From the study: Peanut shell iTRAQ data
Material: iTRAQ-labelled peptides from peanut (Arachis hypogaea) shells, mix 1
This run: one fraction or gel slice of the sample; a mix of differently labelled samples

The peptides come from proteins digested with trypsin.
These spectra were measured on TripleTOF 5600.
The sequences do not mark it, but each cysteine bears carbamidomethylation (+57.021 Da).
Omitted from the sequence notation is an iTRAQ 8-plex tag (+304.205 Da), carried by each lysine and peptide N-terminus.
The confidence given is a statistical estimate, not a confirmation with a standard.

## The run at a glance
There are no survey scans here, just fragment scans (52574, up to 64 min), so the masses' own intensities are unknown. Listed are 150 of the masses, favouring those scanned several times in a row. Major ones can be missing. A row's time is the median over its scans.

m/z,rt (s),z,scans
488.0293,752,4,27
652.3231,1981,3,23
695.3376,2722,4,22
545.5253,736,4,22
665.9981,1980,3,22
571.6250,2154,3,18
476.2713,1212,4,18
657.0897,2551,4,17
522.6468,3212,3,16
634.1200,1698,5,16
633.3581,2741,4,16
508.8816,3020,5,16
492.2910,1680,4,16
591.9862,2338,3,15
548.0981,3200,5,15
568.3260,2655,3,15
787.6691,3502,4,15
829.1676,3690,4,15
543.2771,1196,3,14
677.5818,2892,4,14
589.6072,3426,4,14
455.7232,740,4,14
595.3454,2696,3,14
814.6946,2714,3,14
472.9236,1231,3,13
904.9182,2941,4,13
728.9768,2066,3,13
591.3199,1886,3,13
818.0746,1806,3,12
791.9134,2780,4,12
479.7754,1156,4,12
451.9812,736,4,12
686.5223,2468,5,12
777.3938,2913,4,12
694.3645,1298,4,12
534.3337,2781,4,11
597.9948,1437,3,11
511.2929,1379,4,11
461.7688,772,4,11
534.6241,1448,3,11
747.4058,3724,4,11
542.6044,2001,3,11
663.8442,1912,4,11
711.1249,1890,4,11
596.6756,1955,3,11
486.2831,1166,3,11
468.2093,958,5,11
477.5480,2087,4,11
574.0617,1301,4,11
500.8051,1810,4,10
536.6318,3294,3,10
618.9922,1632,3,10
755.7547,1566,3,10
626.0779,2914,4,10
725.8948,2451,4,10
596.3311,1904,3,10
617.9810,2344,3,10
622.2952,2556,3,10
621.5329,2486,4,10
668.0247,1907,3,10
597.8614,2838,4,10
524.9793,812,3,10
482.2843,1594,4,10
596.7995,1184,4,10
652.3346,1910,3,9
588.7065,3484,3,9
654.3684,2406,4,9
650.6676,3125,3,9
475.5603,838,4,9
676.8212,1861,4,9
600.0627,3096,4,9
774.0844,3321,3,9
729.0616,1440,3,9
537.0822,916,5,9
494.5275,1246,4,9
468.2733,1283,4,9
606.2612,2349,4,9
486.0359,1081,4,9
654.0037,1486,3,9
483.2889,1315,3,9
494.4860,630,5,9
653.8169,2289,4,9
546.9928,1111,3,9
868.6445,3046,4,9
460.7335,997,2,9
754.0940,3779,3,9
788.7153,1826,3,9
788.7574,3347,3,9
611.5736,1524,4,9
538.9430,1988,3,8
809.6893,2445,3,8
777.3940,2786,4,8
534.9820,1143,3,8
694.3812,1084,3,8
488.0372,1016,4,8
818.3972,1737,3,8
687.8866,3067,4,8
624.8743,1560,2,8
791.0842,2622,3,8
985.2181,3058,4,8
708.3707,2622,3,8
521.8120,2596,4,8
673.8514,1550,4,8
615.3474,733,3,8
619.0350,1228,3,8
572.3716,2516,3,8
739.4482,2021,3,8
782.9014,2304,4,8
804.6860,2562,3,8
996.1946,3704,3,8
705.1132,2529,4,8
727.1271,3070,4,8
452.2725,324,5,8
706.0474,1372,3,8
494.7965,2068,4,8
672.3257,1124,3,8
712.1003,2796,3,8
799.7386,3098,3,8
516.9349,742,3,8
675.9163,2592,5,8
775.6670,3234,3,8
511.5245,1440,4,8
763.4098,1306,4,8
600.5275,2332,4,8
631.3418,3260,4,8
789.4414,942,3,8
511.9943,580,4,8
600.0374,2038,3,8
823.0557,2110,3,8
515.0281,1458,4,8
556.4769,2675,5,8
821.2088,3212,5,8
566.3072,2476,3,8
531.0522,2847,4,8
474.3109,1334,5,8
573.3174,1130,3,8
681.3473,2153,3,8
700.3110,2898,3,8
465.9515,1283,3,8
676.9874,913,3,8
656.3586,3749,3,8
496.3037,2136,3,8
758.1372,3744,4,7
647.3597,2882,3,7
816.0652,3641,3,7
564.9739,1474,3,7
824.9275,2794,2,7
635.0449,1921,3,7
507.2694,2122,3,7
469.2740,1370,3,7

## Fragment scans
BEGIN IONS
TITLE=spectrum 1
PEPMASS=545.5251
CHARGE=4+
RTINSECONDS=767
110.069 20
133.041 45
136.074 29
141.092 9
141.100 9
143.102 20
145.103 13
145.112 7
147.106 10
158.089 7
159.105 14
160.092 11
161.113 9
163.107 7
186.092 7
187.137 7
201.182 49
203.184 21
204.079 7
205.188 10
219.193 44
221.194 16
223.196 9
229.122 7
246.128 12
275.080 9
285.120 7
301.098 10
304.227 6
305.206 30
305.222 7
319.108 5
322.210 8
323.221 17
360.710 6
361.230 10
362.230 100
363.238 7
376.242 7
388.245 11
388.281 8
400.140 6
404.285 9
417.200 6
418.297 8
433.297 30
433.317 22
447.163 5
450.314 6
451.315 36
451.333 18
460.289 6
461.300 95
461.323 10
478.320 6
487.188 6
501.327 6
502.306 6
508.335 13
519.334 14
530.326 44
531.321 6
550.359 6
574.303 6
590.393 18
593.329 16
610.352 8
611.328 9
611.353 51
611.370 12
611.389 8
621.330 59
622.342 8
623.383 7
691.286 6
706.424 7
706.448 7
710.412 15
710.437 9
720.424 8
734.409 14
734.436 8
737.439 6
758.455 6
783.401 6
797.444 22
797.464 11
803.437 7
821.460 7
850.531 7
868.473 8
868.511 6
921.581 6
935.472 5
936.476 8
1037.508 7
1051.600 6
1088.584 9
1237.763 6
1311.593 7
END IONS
Interpreted peaks:
451.315	y1+
611.353	y2+
710.412	y3+
797.444	y4+
868.473	y5+
362.230	b1+
461.300	b2+
621.330	b3+
734.409	b4+
821.460	b5+
936.476	b6+
1037.508	b7+
1311.593	b9+
803.437	b5-H2O+
433.297	a2+
593.329	a3+
447.163	int(TNCA)
133.041	immonium C(cam)
Peptide: GVCLSDTNCASVCK (prob. 99%)
Protein: Knottins-like domain-containing protein (Ahy_A01g004026, A0A445EV17)

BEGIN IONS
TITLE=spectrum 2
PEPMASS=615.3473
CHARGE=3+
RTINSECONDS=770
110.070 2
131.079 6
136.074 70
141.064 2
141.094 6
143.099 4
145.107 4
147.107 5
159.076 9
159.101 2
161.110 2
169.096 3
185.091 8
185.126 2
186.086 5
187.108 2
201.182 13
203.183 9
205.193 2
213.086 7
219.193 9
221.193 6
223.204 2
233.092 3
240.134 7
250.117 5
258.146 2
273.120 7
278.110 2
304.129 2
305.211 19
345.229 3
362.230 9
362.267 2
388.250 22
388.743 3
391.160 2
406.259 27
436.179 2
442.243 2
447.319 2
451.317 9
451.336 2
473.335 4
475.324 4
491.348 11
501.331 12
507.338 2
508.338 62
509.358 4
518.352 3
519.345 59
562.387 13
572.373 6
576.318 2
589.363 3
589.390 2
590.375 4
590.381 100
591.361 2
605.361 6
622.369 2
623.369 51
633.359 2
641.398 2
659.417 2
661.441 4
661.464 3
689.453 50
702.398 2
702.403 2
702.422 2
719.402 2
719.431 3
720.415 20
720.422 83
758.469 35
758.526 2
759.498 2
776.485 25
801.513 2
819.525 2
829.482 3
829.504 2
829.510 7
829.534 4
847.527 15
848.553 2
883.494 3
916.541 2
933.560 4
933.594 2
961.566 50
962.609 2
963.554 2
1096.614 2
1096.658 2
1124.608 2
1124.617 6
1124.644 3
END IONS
Interpreted peaks:
451.317	y1+
508.338	y2+
623.369	y3+
720.422	y4+
883.494	y5+
442.243	y5++
406.259	b1+
519.345	b2+
590.381	b3+
689.453	b4+
776.485	b5+
847.527	b6+
961.566	b7+
1124.617	b8+
605.361	y3-H2O+
702.403	y4-H2O+
501.331	b2-H2O+
572.373	b3-H2O+
758.469	b5-H2O+
829.510	b6-H2O+
491.348	a2+
562.387	a3+
819.525	a6+
159.076	int(SA)
169.096	int(VS-H2O)
185.091	int(PD-CO)
186.086	int(AN)
187.108	int(VS)
213.086	int(PD)
240.134	int(AVS-H2O)
258.146	int(AVS)
273.120	int(SAN)
136.074	immonium Y
305.211	cleaved tag
Peptide: TLAVSANYPDGK (prob. 99%)
Protein: Legume lectin domain-containing protein (Ahy_A09g041451, A0A445BCT0)

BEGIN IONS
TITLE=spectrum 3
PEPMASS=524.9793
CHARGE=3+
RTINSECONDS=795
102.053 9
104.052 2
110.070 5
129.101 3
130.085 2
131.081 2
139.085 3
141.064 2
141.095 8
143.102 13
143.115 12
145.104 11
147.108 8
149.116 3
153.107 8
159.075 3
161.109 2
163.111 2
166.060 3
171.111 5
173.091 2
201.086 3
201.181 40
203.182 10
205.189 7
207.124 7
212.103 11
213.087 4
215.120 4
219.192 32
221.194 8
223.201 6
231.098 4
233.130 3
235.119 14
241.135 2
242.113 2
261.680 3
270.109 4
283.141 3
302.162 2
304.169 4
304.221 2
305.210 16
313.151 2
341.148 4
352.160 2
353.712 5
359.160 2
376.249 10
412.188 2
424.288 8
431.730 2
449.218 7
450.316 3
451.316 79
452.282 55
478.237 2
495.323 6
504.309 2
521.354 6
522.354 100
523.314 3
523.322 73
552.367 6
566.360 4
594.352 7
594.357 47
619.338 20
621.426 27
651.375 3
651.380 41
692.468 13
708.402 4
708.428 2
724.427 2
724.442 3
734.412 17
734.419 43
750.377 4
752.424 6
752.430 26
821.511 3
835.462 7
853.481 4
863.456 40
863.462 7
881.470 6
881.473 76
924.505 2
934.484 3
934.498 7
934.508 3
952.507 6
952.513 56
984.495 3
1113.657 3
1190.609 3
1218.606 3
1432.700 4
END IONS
Interpreted peaks:
451.316	y1+
522.354	y2+
261.680	y2++
621.426	y3+
692.468	y4+
821.511	y5+
452.282	b1+
523.322	b2+
594.357	b3+
651.375	b4+
752.424	b5+
881.470	b6+
952.507	b7+
734.412	b5-H2O+
863.456	b6-H2O+
934.498	b7-H2O+
424.288	a1+
495.323	a2+
566.360	a3+
724.427	a5+
924.505	a7+
131.081	int(GT-CO)
159.075	int(GT)
171.111	int(AV)
173.091	int(EA-CO)
201.086	int(EA)
213.087	int(TE-H2O)
231.098	int(TE)
359.160	int(AGTE)
Peptide: FAAGTEAVAK (prob. 99%)
Protein: Phosphoglycerate kinase (Ahy_B08g090732, A0A444Y0J8)
Apparently also in the isolation window: AQDMPHPHVDLTK (4+, m/z 525.04): b2+ 504.309, y2+ 552.367, b3+ 619.338, b4+ 750.377, b6+ 984.495, y7+ 1113.657, b8+ 1218.606, b10+ 1432.700

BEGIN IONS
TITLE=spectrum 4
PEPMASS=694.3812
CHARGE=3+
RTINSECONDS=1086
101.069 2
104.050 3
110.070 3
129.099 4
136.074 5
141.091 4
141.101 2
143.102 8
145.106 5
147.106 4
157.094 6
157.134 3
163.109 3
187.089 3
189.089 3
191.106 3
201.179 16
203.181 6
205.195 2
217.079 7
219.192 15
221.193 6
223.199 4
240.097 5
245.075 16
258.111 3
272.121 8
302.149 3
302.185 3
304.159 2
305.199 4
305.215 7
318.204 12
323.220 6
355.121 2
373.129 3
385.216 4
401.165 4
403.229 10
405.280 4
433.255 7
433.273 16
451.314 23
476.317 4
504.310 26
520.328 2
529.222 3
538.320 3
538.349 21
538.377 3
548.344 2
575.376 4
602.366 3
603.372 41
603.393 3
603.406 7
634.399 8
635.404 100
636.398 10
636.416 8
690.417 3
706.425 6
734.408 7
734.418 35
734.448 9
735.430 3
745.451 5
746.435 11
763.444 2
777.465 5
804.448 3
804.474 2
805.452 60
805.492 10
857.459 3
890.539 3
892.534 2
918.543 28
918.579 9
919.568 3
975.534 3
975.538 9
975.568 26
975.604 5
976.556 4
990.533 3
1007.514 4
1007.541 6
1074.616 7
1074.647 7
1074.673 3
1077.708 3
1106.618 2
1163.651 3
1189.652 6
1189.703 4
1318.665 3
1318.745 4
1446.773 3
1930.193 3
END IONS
Interpreted peaks:
451.314	y1+
538.349	y2+
635.404	y3+
318.204	y3++
1007.541	y6+
1106.618	y7+
433.273	b1+
504.310	b2+
603.372	b3+
734.418	b4+
805.452	b5+
918.543	b6+
975.568	b7+
1074.616	b8+
1189.652	b9+
1446.773	b11+
745.451	y4-H2O+
746.435	y4-NH3+
405.280	a1+
476.317	a2+
575.376	a3+
706.425	a4+
777.465	a5+
890.539	a6+
240.097	int(EQ-H2O)
245.075	int(DE)
258.111	int(EQ)
401.165	int(GVDE)
104.050	immonium M
305.215	cleaved tag
Peptide: QAVMAIGVDEQPSK (prob. 99%)
Protein: D-3-phosphoglycerate dehydrogenase (Ahy_B09g099960, A0A444XV99)

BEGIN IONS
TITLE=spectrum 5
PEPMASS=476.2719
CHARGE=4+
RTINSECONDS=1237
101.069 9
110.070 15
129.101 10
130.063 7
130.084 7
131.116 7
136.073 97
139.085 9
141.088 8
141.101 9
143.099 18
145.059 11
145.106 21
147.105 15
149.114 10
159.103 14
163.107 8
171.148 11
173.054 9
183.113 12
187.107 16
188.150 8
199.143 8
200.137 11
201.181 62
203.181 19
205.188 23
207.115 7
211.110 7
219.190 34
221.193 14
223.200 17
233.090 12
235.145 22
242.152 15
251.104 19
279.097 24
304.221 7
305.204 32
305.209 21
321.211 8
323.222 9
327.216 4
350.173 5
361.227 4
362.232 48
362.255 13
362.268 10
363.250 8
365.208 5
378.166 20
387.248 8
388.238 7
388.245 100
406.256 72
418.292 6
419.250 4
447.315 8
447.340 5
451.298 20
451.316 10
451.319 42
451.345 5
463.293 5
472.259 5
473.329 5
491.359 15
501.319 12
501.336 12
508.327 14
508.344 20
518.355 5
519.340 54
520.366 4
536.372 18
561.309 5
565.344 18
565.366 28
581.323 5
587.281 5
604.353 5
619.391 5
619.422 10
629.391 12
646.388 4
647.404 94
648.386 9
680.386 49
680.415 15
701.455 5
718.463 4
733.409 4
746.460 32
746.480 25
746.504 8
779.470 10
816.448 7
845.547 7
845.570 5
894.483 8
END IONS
Interpreted peaks:
451.319	y1+
508.344	y2+
565.366	y3+
680.386	y4+
779.470	y5+
894.483	y6+
406.256	b1+
519.340	b2+
647.404	b3+
746.480	b4+
845.547	b5+
501.336	b2-H2O+
629.391	b3-H2O+
491.359	a2+
378.166	int(VYD)
136.073	immonium Y
Peptide: TLQVVYDVN[Deamidated]GGK (prob. 98%)
Protein: Peptidase A1 domain-containing protein (Ahy_A01g004687, A0A445EWU3)

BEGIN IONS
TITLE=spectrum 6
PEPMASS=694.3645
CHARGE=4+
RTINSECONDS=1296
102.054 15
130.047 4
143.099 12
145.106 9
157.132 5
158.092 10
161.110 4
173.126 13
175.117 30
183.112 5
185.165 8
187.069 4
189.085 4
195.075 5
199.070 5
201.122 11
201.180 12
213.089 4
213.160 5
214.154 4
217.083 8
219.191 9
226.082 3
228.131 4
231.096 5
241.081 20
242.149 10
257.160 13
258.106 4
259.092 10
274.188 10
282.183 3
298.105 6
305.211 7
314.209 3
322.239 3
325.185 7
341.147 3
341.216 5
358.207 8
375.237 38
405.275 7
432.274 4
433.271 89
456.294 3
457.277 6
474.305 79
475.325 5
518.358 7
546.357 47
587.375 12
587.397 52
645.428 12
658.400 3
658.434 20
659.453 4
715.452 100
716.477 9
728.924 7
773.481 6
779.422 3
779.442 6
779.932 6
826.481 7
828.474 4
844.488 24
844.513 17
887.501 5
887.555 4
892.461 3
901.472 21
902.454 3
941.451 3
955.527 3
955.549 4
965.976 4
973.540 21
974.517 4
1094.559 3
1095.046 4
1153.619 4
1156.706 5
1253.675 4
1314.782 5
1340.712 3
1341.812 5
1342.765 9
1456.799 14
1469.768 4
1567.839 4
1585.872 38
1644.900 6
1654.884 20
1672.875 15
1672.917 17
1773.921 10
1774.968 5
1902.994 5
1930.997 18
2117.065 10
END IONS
Interpreted peaks:
175.117	y1+
274.188	y2+
375.237	y3+
474.305	y4+
587.397	y5+
658.434	y6+
715.452	y7+
844.488	y8+
973.540	y9+
433.271	b1+
546.357	b2+
645.428	b3+
773.481	b4+
1156.706	b7+
1342.765	b9+
1456.799	b10+
728.924	b10++
1585.872	b11+
1672.875	b12+
901.472	b13++
1930.997	b14+
965.976	b14++
2117.065	b16+
1094.559	b17++
158.092	y1-NH3+
257.160	y2-NH3+
358.207	y3-NH3+
456.294	y4-H2O+
457.277	y4-NH3+
826.481	y8-H2O+
955.527	y9-H2O+
1567.839	b11-H2O+
1654.884	b12-H2O+
892.461	b13-H2O++
405.275	a1+
518.358	a2+
1314.782	a9+
1644.900	a12+
1902.994	a14+
183.112	int(VT-H2O)
185.165	int(IV-CO)
201.122	int(VT)
213.160	int(IV)
217.083	int(ES)
231.096	int(EE-CO)
241.081	int(EE-H2O)
242.149	int(GAI)
259.092	int(EE)
314.209	int(IVT)
102.054	immonium E
305.211	cleaved tag
Peptide: QIVQNLRGENESEEEGAIVTVR (prob. 99%)
Protein: a variant or close relative of Arachin 6 (A1DZF0)

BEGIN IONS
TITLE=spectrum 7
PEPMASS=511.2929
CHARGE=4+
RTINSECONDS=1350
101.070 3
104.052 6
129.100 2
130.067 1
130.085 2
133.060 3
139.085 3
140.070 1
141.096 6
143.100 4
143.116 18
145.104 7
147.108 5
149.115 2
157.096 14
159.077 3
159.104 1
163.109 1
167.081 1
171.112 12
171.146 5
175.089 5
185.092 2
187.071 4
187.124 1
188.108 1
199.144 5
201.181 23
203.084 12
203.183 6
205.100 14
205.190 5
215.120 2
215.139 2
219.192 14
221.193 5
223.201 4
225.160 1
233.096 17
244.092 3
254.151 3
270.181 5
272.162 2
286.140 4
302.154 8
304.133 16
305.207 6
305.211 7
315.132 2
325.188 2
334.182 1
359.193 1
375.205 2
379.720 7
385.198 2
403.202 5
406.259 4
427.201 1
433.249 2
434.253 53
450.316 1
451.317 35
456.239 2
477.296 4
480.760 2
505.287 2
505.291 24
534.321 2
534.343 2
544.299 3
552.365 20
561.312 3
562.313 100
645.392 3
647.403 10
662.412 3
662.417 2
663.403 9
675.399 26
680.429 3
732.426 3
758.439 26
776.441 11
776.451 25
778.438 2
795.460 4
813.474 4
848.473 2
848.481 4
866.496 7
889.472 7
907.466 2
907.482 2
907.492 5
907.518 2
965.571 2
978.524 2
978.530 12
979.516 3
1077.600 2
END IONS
Interpreted peaks:
451.317	y1+
552.365	y2+
680.429	y3+
795.460	y4+
866.496	y5+
965.571	y6+
434.253	b1+
505.291	b2+
562.313	b3+
675.399	b4+
776.441	b5+
907.482	b6+
978.524	b7+
1077.600	b8+
662.412	y3-H2O+
663.403	y3-NH3+
778.438	y4-NH3+
848.481	y5-H2O+
544.299	b3-H2O+
758.439	b5-H2O+
889.472	b6-H2O+
406.259	a1+
477.296	a2+
534.321	a3+
647.403	a4+
159.077	int(AD-CO)
171.112	int(GI)
175.089	int(MA-CO)
187.071	int(AD)
199.144	int(VV)
203.084	int(MA)
205.100	int(TM-CO)
215.139	int(IT)
233.096	int(TM)
244.092	int(DQ)
254.151	int(GIT-H2O)
270.181	int(AVV)
272.162	int(GIT)
286.140	int(VAD)
302.154	int(MAV)
304.133	int(TMA)
315.132	int(ADQ)
403.202	int(GITM)
101.070	immonium Q
104.052	immonium M
305.211	cleaved tag
Peptide: EAGITMAVVADQTK (prob. 99%)
Protein: Triosephosphate isomerase (Ahy_A08g039181, A0A445BVJ1)

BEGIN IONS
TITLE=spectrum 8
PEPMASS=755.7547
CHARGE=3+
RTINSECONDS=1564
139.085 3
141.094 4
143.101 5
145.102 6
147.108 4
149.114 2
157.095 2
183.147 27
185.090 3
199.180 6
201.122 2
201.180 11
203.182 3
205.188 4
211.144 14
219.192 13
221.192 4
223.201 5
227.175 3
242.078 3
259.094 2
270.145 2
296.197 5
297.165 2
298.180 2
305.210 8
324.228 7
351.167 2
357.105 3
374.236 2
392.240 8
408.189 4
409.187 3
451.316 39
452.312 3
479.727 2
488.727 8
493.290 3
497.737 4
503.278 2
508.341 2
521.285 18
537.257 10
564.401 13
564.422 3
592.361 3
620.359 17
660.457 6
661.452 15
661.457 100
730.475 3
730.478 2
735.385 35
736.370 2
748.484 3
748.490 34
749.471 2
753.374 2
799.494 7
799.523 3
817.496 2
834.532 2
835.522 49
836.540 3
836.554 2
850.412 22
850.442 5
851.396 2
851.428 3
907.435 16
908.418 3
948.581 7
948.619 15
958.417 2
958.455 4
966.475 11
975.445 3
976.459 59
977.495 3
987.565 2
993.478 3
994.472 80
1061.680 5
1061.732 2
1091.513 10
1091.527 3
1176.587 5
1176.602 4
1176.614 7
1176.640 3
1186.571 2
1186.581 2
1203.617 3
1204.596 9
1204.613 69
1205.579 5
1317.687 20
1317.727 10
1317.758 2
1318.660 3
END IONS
Interpreted peaks:
451.316	y1+
564.401	y2+
661.457	y3+
748.490	y4+
835.522	y5+
948.619	y6+
1061.680	y7+
392.240	b1+
521.285	b2+
620.359	b3+
735.385	b4+
850.412	b5+
907.435	b6+
994.472	b7+
1091.513	b8+
1204.596	b9+
1317.687	b10+
730.478	y4-H2O+
817.496	y5-H2O+
503.278	b2-H2O+
976.459	b7-H2O+
1186.581	b9-H2O+
493.290	a2+
592.361	a3+
966.475	a7+
1176.614	a9+
199.180	int(II-CO)
201.122	int(IS)
211.144	int(PI)
227.175	int(II)
324.228	int(PII)
Peptide: SEVDN[Deamidated]GSPIIISSPLK (prob. 99%)
Protein: a variant or close relative of Kunitz-type trypsin inhibitor (Ahy_B09g095435, A0A444XDS8)

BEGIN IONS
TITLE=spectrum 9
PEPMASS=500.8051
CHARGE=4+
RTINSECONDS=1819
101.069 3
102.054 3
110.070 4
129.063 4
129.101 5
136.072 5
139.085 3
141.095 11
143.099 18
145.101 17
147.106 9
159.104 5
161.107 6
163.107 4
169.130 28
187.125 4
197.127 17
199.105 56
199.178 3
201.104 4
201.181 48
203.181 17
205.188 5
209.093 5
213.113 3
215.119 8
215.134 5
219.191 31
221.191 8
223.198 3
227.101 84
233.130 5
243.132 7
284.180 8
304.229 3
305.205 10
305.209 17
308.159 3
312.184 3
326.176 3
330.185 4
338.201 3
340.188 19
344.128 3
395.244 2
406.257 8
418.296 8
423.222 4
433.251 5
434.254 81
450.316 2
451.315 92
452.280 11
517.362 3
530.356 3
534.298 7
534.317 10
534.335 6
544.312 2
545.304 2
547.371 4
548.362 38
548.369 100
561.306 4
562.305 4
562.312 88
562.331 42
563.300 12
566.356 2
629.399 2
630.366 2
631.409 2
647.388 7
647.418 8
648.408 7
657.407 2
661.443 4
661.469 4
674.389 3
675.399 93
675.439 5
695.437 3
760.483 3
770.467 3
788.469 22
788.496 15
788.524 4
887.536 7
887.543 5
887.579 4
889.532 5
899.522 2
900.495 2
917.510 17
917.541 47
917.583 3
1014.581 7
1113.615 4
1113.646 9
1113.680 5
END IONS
Interpreted peaks:
451.315	y1+
548.369	y2+
661.443	y3+
887.543	y5+
434.254	b1+
562.312	b2+
675.399	b3+
788.469	b4+
917.510	b5+
1014.581	b6+
1113.646	b7+
530.356	y2-H2O+
544.312	b2-H2O+
770.467	b4-H2O+
899.522	b5-H2O+
900.495	b5-NH3+
406.257	a1+
534.317	a2+
760.483	a4+
889.532	a5+
197.127	int(PV)
199.105	int(EP-CO)
209.093	int(EP-H2O)
227.101	int(EP)
243.132	int(LE)
340.188	int(LEP)
423.222	int(EPVP)
102.054	immonium E
305.209	cleaved tag
Peptide: EQLLEPVPELPK (prob. 99%)
Protein: Alpha-1,4 glucan phosphorylase (Ahy_A10g047551, A0A445B2U3)

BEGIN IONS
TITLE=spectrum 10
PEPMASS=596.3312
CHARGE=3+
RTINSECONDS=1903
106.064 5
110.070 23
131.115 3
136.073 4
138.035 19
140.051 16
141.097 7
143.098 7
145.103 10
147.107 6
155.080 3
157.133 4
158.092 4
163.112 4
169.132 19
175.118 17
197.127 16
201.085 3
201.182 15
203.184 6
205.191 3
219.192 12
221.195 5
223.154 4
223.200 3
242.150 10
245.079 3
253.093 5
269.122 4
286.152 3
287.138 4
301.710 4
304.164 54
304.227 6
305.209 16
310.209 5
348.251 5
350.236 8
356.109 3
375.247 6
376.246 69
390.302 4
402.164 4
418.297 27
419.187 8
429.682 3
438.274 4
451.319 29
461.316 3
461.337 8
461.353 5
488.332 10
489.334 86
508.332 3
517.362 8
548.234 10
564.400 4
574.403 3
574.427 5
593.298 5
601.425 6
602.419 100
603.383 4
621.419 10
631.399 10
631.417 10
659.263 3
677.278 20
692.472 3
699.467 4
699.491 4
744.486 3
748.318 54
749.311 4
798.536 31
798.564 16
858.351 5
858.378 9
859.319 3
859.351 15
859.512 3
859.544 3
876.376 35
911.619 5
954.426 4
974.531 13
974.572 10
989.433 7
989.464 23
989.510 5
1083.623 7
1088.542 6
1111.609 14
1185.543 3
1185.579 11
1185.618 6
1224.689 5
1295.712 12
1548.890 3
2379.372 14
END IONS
Interpreted peaks:
175.118	y1+
304.164	y2+
419.187	y3+
548.234	y4+
677.278	y5+
748.318	y6+
876.376	y7+
989.464	y8+
1088.542	y9+
1185.579	y10+
593.298	y10++
376.246	b1+
489.334	b2+
602.419	b3+
699.467	b4+
798.536	b5+
911.619	b6+
158.092	y1-NH3+
286.152	y2-H2O+
287.138	y2-NH3+
402.164	y3-NH3+
659.263	y5-H2O+
858.351	y7-H2O+
859.351	y7-NH3+
429.682	y7-H2O++
348.251	a1+
461.337	a2+
574.427	a3+
197.127	int(PV)
242.150	int(LQ)
245.079	int(ED)
438.274	int(PVLQ)
Peptide: AILPVLQAEEDER (prob. 99%)
Protein: NADH dehydrogenase [ubiquinone] 1 alpha subcomplex subunit 13 (Ahy_B03g062092, A0A444ZT40)

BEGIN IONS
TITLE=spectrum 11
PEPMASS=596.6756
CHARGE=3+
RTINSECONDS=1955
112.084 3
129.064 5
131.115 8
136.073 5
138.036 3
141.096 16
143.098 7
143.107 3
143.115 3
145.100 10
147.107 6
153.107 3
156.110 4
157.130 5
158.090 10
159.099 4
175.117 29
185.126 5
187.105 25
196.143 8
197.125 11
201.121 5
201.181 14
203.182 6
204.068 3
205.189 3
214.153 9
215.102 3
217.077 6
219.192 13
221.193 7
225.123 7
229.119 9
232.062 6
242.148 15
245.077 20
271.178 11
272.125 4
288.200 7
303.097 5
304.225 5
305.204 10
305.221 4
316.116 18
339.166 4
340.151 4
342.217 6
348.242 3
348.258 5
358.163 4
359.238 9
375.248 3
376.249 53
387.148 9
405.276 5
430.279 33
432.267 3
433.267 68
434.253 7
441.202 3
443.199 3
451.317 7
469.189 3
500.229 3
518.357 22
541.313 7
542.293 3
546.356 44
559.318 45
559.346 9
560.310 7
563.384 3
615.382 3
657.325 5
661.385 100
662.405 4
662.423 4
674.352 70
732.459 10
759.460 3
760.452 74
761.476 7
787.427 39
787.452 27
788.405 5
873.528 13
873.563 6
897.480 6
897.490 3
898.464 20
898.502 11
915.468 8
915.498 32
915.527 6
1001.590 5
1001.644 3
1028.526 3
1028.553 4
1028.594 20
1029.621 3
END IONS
Interpreted peaks:
175.117	y1+
288.200	y2+
359.238	y3+
430.279	y4+
559.318	y5+
674.352	y6+
787.427	y7+
915.498	y8+
1028.553	y9+
376.249	b1+
433.267	b2+
546.356	b3+
661.385	b4+
760.452	b5+
873.528	b6+
1001.590	b7+
158.090	y1-NH3+
271.178	y2-NH3+
342.217	y3-NH3+
541.313	y5-H2O+
542.293	y5-NH3+
657.325	y6-NH3+
897.480	y8-H2O+
898.464	y8-NH3+
348.258	a1+
405.276	a2+
518.357	a3+
185.126	int(AL)
187.105	int(N[Deamidated]V-CO)
201.121	int(IN[Deamidated]-CO)
214.153	int(IQ-CO)
215.102	int(N[Deamidated]V)
229.119	int(IN[Deamidated])
242.148	int(IQ)
245.077	int(DE)
272.125	int(EAA)
316.116	int(DEA)
340.151	int(IDE-H2O)
358.163	int(IDE)
387.148	int(DEAA)
Peptide: AGIN[Deamidated]VIQIDEAALR (prob. 99%)
Protein: 5-methyltetrahydropteroyltriglutamate--homocysteine S-methyltransferase (Ahy_A06g029153, A0A445CSG3)

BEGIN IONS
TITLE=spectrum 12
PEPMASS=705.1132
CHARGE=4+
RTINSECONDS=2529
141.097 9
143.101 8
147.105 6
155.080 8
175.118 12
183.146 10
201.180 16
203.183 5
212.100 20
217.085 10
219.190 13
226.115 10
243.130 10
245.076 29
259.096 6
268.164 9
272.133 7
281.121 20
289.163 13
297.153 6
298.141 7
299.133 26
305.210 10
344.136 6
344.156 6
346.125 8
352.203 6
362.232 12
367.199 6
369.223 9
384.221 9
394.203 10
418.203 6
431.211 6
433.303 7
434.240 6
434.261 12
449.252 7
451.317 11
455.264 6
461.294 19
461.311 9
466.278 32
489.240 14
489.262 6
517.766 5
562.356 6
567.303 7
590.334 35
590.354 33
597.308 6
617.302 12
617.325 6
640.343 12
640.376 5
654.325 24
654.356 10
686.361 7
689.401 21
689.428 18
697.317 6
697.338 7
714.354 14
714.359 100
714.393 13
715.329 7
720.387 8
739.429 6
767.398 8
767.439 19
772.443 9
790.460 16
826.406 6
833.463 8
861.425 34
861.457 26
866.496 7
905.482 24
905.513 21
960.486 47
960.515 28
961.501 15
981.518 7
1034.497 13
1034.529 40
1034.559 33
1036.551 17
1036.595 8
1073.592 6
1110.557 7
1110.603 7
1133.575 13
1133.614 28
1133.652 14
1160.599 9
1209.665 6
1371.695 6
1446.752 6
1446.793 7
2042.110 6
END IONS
Interpreted peaks:
175.118	y1+
289.163	y2+
418.203	y3+
489.240	y4+
617.302	y5+
714.354	y6+
861.425	y7+
431.211	y7++
960.486	y8+
1073.592	y9+
1160.599	y10+
1371.695	y12+
686.361	y12++
362.232	b1+
461.311	b2+
590.354	b3+
689.401	b4+
790.460	b5+
905.482	b6+
1034.529	b7+
1133.614	b8+
1446.752	b11+
272.133	y2-NH3+
697.317	y6-NH3+
772.443	b5-H2O+
433.303	a2+
562.356	a3+
297.153	int(PQA)
298.141	int(EAP)
299.133	int(PNS)
346.125	int(TDE)
305.210	cleaved tag
Peptide: GVEVTDEVIEAPNSIVFPQAENR (prob. 99%)
Protein: ornithine carbamoyltransferase (Ahy_B06g086135, A0A444YWV9)

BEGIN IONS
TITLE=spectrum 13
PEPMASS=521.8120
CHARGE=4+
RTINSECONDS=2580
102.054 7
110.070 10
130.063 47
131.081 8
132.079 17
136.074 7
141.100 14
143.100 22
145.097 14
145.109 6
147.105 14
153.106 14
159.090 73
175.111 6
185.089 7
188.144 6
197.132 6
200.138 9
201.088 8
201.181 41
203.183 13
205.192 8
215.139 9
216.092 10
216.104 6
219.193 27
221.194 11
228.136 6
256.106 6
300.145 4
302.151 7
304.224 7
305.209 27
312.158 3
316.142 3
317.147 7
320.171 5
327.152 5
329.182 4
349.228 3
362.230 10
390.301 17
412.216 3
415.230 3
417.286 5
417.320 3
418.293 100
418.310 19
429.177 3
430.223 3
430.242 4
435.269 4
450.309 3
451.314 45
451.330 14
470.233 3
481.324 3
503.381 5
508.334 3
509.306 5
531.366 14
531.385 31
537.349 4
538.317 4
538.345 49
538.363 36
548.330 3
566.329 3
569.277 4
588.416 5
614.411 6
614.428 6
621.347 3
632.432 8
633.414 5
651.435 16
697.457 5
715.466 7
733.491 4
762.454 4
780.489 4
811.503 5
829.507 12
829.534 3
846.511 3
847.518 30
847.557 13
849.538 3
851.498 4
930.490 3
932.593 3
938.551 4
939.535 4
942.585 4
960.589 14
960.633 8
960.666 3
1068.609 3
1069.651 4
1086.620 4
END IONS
Interpreted peaks:
451.314	y1+
538.345	y2+
651.435	y3+
780.489	y4+
851.498	y5+
938.551	y6+
418.293	b1+
531.385	b2+
632.432	b3+
733.491	b4+
847.518	b5+
960.589	b6+
633.414	y3-H2O+
762.454	y4-H2O+
614.411	b3-H2O+
715.466	b4-H2O+
829.507	b5-H2O+
942.585	b6-H2O+
390.301	a1+
503.381	a2+
317.147	int(TTN)
329.182	int(TNL)
102.054	immonium E
159.090	immonium W
Peptide: ILTTNLWSAELSK (prob. 65%) or IITTNIWSAELSK (prob. 30%)
The I/L forms fit the peaks equally well.
Protein: UDP-glucose 6-dehydrogenase (Ahy_A04g017558, A0A445DBF2)

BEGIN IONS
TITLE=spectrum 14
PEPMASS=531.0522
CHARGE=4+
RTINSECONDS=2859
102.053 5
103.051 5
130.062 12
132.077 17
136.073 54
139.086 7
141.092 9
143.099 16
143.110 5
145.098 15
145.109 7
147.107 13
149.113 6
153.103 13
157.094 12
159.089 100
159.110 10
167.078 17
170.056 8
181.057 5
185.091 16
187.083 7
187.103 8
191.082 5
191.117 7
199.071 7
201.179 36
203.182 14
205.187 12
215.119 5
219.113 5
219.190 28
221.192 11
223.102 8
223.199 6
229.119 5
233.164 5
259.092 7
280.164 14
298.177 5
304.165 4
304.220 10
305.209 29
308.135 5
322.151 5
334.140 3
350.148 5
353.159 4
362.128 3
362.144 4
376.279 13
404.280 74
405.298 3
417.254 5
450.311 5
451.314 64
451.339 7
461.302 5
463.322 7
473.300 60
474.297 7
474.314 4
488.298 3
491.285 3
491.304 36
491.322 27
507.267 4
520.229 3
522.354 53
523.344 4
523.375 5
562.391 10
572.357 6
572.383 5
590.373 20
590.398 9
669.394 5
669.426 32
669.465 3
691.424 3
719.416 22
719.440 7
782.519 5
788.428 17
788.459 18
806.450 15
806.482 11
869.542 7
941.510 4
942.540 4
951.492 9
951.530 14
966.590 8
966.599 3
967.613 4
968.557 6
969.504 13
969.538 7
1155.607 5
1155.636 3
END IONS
Interpreted peaks:
451.314	y1+
522.354	y2+
669.426	y3+
782.519	y4+
869.542	y5+
966.590	y6+
404.280	b1+
491.322	b2+
590.373	b3+
719.416	b4+
806.450	b5+
969.504	b6+
1155.607	b7+
473.300	b2-H2O+
788.459	b5-H2O+
951.492	b6-H2O+
376.279	a1+
463.322	a2+
562.391	a3+
691.424	a4+
185.091	int(PS)
191.117	int(FA-CO)
219.113	int(FA)
229.119	int(VE)
280.164	int(PSL-H2O)
298.177	int(PSL)
350.148	int(YW)
159.089	immonium W
Peptide: VSVESYWPSLFAK (prob. 99%)
Protein: 60S acidic ribosomal protein (Ahy_A06g027731, A0A445CPM4)

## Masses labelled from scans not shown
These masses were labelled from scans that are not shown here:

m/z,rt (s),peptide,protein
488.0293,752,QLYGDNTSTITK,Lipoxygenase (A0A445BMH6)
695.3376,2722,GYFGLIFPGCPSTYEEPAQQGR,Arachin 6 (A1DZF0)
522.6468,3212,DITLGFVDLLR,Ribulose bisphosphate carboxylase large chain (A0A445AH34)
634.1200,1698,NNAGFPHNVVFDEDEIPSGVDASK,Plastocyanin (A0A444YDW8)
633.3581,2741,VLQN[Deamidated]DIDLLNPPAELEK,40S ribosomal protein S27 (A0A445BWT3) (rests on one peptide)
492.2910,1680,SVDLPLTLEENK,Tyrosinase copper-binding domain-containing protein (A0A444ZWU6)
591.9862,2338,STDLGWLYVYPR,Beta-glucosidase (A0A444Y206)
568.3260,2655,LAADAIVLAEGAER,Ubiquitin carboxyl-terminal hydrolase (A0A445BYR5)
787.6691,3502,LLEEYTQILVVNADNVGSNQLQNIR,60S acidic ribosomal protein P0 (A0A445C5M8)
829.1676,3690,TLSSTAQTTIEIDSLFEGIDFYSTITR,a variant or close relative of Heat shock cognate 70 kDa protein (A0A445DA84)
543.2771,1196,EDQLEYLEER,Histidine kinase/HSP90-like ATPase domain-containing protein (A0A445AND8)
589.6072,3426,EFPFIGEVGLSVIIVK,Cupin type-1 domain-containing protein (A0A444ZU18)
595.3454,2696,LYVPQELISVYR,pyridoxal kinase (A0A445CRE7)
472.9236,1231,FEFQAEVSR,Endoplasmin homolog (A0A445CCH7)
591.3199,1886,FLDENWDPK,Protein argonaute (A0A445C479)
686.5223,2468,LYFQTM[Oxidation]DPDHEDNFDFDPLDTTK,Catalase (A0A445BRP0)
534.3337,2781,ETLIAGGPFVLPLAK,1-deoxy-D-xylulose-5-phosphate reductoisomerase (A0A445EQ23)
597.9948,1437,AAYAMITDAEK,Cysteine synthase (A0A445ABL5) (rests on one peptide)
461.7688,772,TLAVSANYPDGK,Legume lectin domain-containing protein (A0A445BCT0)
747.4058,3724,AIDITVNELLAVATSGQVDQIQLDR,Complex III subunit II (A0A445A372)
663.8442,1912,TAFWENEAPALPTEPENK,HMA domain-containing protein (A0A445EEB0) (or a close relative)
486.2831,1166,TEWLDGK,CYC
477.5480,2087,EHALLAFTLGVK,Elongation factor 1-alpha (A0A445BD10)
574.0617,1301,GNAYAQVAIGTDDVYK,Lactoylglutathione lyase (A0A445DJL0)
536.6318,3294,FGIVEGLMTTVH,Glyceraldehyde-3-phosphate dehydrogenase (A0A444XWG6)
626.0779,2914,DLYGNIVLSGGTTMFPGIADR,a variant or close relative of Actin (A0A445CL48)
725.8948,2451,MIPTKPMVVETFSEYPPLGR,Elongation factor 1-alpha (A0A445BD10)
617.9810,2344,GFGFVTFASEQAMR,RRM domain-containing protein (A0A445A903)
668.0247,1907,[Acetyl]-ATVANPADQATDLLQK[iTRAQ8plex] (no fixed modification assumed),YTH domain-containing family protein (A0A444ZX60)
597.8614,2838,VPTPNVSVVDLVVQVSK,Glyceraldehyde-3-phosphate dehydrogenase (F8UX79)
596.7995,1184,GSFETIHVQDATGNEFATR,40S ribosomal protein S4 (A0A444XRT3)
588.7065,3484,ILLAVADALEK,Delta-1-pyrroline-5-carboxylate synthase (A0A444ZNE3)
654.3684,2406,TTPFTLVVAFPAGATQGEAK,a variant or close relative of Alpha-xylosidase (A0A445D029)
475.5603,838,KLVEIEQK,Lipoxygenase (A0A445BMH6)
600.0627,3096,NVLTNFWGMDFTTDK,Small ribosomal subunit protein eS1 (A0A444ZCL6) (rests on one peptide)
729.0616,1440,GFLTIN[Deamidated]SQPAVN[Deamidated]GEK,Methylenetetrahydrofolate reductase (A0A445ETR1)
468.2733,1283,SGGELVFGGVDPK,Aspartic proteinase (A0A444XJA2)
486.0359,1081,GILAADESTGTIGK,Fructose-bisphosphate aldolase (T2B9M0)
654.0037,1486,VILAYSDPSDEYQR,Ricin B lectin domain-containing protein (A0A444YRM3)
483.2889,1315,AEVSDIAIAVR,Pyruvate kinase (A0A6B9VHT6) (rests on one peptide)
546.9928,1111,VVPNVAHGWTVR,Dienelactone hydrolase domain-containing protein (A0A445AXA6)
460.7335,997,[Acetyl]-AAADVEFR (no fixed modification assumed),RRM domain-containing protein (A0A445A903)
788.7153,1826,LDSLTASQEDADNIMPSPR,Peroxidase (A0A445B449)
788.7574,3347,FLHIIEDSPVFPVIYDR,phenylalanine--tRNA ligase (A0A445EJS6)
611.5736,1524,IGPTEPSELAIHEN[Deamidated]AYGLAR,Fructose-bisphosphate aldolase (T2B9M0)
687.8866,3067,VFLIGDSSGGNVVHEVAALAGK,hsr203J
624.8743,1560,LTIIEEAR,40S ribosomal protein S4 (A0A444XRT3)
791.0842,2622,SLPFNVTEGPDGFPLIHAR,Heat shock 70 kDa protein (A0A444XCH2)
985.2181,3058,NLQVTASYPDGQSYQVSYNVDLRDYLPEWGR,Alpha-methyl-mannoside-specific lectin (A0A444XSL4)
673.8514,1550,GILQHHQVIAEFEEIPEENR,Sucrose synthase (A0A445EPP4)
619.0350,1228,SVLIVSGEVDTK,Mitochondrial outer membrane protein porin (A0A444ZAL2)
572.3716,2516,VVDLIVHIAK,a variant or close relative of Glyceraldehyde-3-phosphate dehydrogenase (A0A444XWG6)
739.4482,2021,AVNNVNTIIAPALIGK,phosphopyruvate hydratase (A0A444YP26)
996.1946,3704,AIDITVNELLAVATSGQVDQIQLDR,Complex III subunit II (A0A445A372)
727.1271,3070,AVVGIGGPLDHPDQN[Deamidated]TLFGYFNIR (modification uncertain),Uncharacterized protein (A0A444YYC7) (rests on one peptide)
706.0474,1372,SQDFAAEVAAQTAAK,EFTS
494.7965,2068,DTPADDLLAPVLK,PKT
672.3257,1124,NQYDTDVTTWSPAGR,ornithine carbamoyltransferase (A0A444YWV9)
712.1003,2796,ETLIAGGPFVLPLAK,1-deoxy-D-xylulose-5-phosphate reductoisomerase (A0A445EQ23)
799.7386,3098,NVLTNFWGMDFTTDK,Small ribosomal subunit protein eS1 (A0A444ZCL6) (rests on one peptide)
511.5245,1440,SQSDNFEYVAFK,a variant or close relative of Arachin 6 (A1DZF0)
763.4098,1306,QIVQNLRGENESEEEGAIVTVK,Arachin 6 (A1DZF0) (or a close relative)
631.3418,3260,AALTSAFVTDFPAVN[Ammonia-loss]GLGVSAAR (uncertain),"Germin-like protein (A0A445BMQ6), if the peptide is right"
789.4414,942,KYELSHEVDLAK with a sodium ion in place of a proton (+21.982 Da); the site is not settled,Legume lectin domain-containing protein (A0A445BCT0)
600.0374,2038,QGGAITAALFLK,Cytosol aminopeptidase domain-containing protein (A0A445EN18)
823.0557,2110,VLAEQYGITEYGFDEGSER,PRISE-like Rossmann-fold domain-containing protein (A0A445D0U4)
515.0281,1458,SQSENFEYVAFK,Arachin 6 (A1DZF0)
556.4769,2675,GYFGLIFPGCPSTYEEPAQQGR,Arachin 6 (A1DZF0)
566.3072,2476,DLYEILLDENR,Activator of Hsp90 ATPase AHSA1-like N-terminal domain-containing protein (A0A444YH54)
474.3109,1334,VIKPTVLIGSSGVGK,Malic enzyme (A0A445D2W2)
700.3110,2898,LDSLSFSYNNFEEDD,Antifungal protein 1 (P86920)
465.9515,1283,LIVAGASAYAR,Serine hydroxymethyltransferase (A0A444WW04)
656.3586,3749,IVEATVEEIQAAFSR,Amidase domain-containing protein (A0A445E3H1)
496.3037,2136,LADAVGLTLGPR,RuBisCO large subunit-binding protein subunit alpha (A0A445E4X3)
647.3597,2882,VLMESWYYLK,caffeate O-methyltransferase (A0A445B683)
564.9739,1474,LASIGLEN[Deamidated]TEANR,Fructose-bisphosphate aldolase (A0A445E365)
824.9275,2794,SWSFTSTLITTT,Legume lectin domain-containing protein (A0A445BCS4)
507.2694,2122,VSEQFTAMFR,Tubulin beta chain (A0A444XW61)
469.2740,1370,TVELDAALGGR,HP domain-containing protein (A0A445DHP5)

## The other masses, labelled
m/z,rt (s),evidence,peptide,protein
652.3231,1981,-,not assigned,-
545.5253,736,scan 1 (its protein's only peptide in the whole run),GVCLSDTNCASVCK,Knottins-like domain-containing protein (A0A445EV17) (rests on one peptide)
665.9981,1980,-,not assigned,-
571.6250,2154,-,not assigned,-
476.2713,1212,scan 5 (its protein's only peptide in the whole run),TLQVVYDVN[Deamidated]GGK,Peptidase A1 domain-containing protein (A0A445EWU3) (rests on one peptide)
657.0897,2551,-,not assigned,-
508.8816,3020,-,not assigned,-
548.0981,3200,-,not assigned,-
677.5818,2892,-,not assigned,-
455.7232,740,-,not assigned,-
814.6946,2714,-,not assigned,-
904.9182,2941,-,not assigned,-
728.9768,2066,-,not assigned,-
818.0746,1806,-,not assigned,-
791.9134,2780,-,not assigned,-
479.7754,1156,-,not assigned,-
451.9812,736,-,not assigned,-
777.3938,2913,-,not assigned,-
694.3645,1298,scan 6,QIVQNLRGENESEEEGAIVTVR,a variant or close relative of Arachin 6 (A1DZF0)
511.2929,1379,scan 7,EAGITMAVVADQTK,Triosephosphate isomerase (A0A445BVJ1)
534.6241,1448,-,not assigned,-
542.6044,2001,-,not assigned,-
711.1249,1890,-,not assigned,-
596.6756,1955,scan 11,AGIN[Deamidated]VIQIDEAALR,5-methyltetrahydropteroyltriglutamate--homocysteine S-methyltransferase (A0A445CSG3)
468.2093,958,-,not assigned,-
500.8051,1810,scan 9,EQLLEPVPELPK,"Alpha-1,4 glucan phosphorylase (A0A445B2U3)"
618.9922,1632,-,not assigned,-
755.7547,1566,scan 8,SEVDN[Deamidated]GSPIIISSPLK,a variant or close relative of Kunitz-type trypsin inhibitor (A0A444XDS8)
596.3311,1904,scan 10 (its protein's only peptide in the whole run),AILPVLQAEEDER,NADH dehydrogenase [ubiquinone] 1 alpha subcomplex subunit 13 (A0A444ZT40) (rests on one peptide)
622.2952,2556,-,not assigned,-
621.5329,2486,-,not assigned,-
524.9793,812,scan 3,FAAGTEAVAK,Phosphoglycerate kinase (A0A444Y0J8)
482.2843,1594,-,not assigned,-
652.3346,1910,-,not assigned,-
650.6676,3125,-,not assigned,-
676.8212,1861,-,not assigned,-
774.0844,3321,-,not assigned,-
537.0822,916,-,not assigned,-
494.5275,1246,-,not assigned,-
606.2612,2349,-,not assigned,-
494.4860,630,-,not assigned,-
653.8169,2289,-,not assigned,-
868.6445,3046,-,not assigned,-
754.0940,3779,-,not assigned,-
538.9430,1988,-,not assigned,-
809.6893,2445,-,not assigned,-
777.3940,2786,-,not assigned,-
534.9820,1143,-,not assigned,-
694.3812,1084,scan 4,QAVMAIGVDEQPSK,D-3-phosphoglycerate dehydrogenase (A0A444XV99)
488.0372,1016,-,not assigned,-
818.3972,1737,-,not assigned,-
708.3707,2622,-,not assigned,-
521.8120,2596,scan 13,ILTTNLWSAELSK (I or L uncertain),UDP-glucose 6-dehydrogenase (A0A445DBF2)
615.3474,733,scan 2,TLAVSANYPDGK,Legume lectin domain-containing protein (A0A445BCT0)
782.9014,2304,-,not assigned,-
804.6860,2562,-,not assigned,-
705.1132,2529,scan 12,GVEVTDEVIEAPNSIVFPQAENR,ornithine carbamoyltransferase (A0A444YWV9)
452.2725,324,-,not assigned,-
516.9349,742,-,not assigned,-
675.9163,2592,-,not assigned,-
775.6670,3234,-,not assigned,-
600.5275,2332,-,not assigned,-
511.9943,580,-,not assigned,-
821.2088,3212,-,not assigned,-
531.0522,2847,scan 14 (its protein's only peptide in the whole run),VSVESYWPSLFAK,60S acidic ribosomal protein (A0A445CPM4) (rests on one peptide)
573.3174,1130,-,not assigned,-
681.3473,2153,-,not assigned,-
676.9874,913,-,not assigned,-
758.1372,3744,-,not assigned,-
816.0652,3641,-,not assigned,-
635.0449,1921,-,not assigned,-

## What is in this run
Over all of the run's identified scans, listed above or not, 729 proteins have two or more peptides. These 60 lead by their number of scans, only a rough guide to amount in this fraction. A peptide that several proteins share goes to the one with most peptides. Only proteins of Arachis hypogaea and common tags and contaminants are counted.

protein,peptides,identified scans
"Legume lectin domain-containing protein (Ahy_A09g041438, A0A445BCR7)",30,472
"Alpha-methyl-mannoside-specific lectin (Ahy_B09g098983, A0A444XSL4)",8,278
Arachin 6 (A1DZF0),19,172
"Lipoxygenase (Ahy_A09g045482, A0A445BMH6)",25,160
"Actin (Ahy_A06g026636, A0A445CL48)",8,118
"Uncharacterized protein (DS421_19g665770, A0A6B9VBK0)",3,112
"Lectin (Ahy_B09g098987, A0A444XSL0)",12,107
"Glyceraldehyde-3-phosphate dehydrogenase (Ahy_B08g088981, A0A444XWG6)",6,100
"Malate dehydrogenase (Ahy_B03g066347, A0A445A3S6)",8,97
"Legume lectin domain-containing protein (Ahy_A09g041451, A0A445BCT0)",7,94
"Germin-like protein (Ahy_A09g045604, A0A445BMQ6)",4,94
"Triosephosphate isomerase (Ahy_A08g039181, A0A445BVJ1)",9,83
"Cysteine proteinase (Ahy_A06g030910, A0A445CXS3)",7,83
"Catalase (Ahy_A08g037744, A0A445BRP0)",11,82
"5-methyltetrahydropteroyltriglutamate--homocysteine S-methyltransferase (Ahy_A06g029153, A0A445CSG3)",16,71
"Glutaredoxin-dependent peroxiredoxin (Ahy_B05g074802, Q06H32)",3,69
"phosphopyruvate hydratase (Ahy_B06g082926, A0A444YP26)",14,63
"Malic enzyme (Ahy_A05g023259, A0A445D2W2)",9,60
"Ribulose bisphosphate carboxylase large chain (Ahy_B02g059664, A0A445AH34)",9,59
"Elongation factor 1-alpha (Ahy_A09g041498, A0A445BD10)",6,59
"Cupin type-1 domain-containing protein (Ahy_B03g062349, A0A444ZU18)",8,57
"Endoplasmin homolog (Ahy_A07g034704, A0A445CCH7)",7,57
Iso-Ara h3 (Q0GM57),7,55
"Fructose-bisphosphate aldolase (Ahy_A07g032979, T2B9M0)",10,51
"40S ribosomal protein S3 (Ahy_A01g001693, A0A0A6ZDX8)",5,51
"Protein disulfide-isomerase (Ahy_A07g033739, A0A445C9Y8)",7,50
"ATP synthase subunit beta, plastid (Ahy_B02g059665, A0A445AGZ1)",10,44
"Peptidyl-prolyl cis-trans isomerase (CYC, G9HPX8)",8,44
"D-3-phosphoglycerate dehydrogenase (Ahy_B09g099960, A0A444XV99)",6,44
"Tyrosinase copper-binding domain-containing protein (Ahy_B03g063269, A0A444ZWU6)",6,44
"ATP synthase subunit beta (Ahy_B09g099922, A0A444XW75)",11,43
"Heat shock cognate 70 kDa protein (Ahy_A04g017192, A0A445DA84)",7,43
"Lactoylglutathione lyase (Ahy_A04g021207, A0A445DJL0)",4,42
"RRM domain-containing protein (Ahy_B03g068103, A0A445A903)",3,42
"Tubulin beta chain (Ahy_B09g100240, A0A444XW61)",11,39
"Cytosol aminopeptidase domain-containing protein (Ahy_A01g001368, A0A445EN18)",5,39
"Succinate-semialdehyde dehydrogenase (Ahy_A07g035935, A0A445CEU3)",5,38
"Allergen Ara h 1, clone P17 (P43237)",8,37
"2,3-bisphosphoglycerate-independent phosphoglycerate mutase (Ahy_A04g018609, A0A445DE35)",7,37
"Histidine kinase/HSP90-like ATPase domain-containing protein (Ahy_B01g052015, A0A445AND8)",10,35
"ATP synthase subunit alpha (atp1, A0A8F2YUP9)",7,35
"Cysteine synthase (Ahy_A03g011429, A0A445DQT8)",3,35
"Alpha-1,4 glucan phosphorylase (Ahy_A10g047551, A0A445B2U3)",6,34
"Complex III subunit II (Ahy_B03g066122, A0A445A372)",4,34
"acetyl-CoA C-acyltransferase (PKT, A0A0R4UXQ1)",4,34
"Phosphoglycerate kinase (Ahy_B08g090732, A0A444Y0J8)",4,34
"Stress-response A/B barrel domain-containing protein (Ahy_A08g039458, A0A444Y7G3)",2,33
"Guanosine nucleotide diphosphate dissociation inhibitor (Ahy_A03g010704, A0A445DN92)",2,32
"Beta-glucosidase (Ahy_B08g091286, A0A444Y206)",6,31
"Peptidase C14 caspase domain-containing protein (Ahy_B01g056446, A0A445AYU9)",2,31
"Alpha-mannosidase (Ahy_B08g089041, A0A444XWI3)",4,29
"1-deoxy-D-xylulose-5-phosphate reductoisomerase (Ahy_A01g001970, A0A445EQ23)",3,29
"Enoyl reductase (ER) domain-containing protein (Ahy_B06g085054, A0A444YTE4)",8,28
"CCT-theta (Ahy_A10g046958, A0A445B155)",4,28
"Tr-type G domain-containing protein (Ahy_A07g035773, A0A445CEE0)",12,27
"HMA domain-containing protein (Ahy_A02g008414, A0A445EEB0)",4,27
"Kunitz-type trypsin inhibitor (Ahy_B09g095435, A0A444XDS8)",3,27
"Ubiquitin carboxyl-terminal hydrolase (Ahy_A08g040170, A0A445BYR5)",2,27
"V-type proton ATPase catalytic subunit A (Ahy_A04g021649, A0A445DLJ6)",6,26
"Pyruvate dehydrogenase E1 component subunit beta (Ahy_A09g045115, A0A445BLL2)",6,26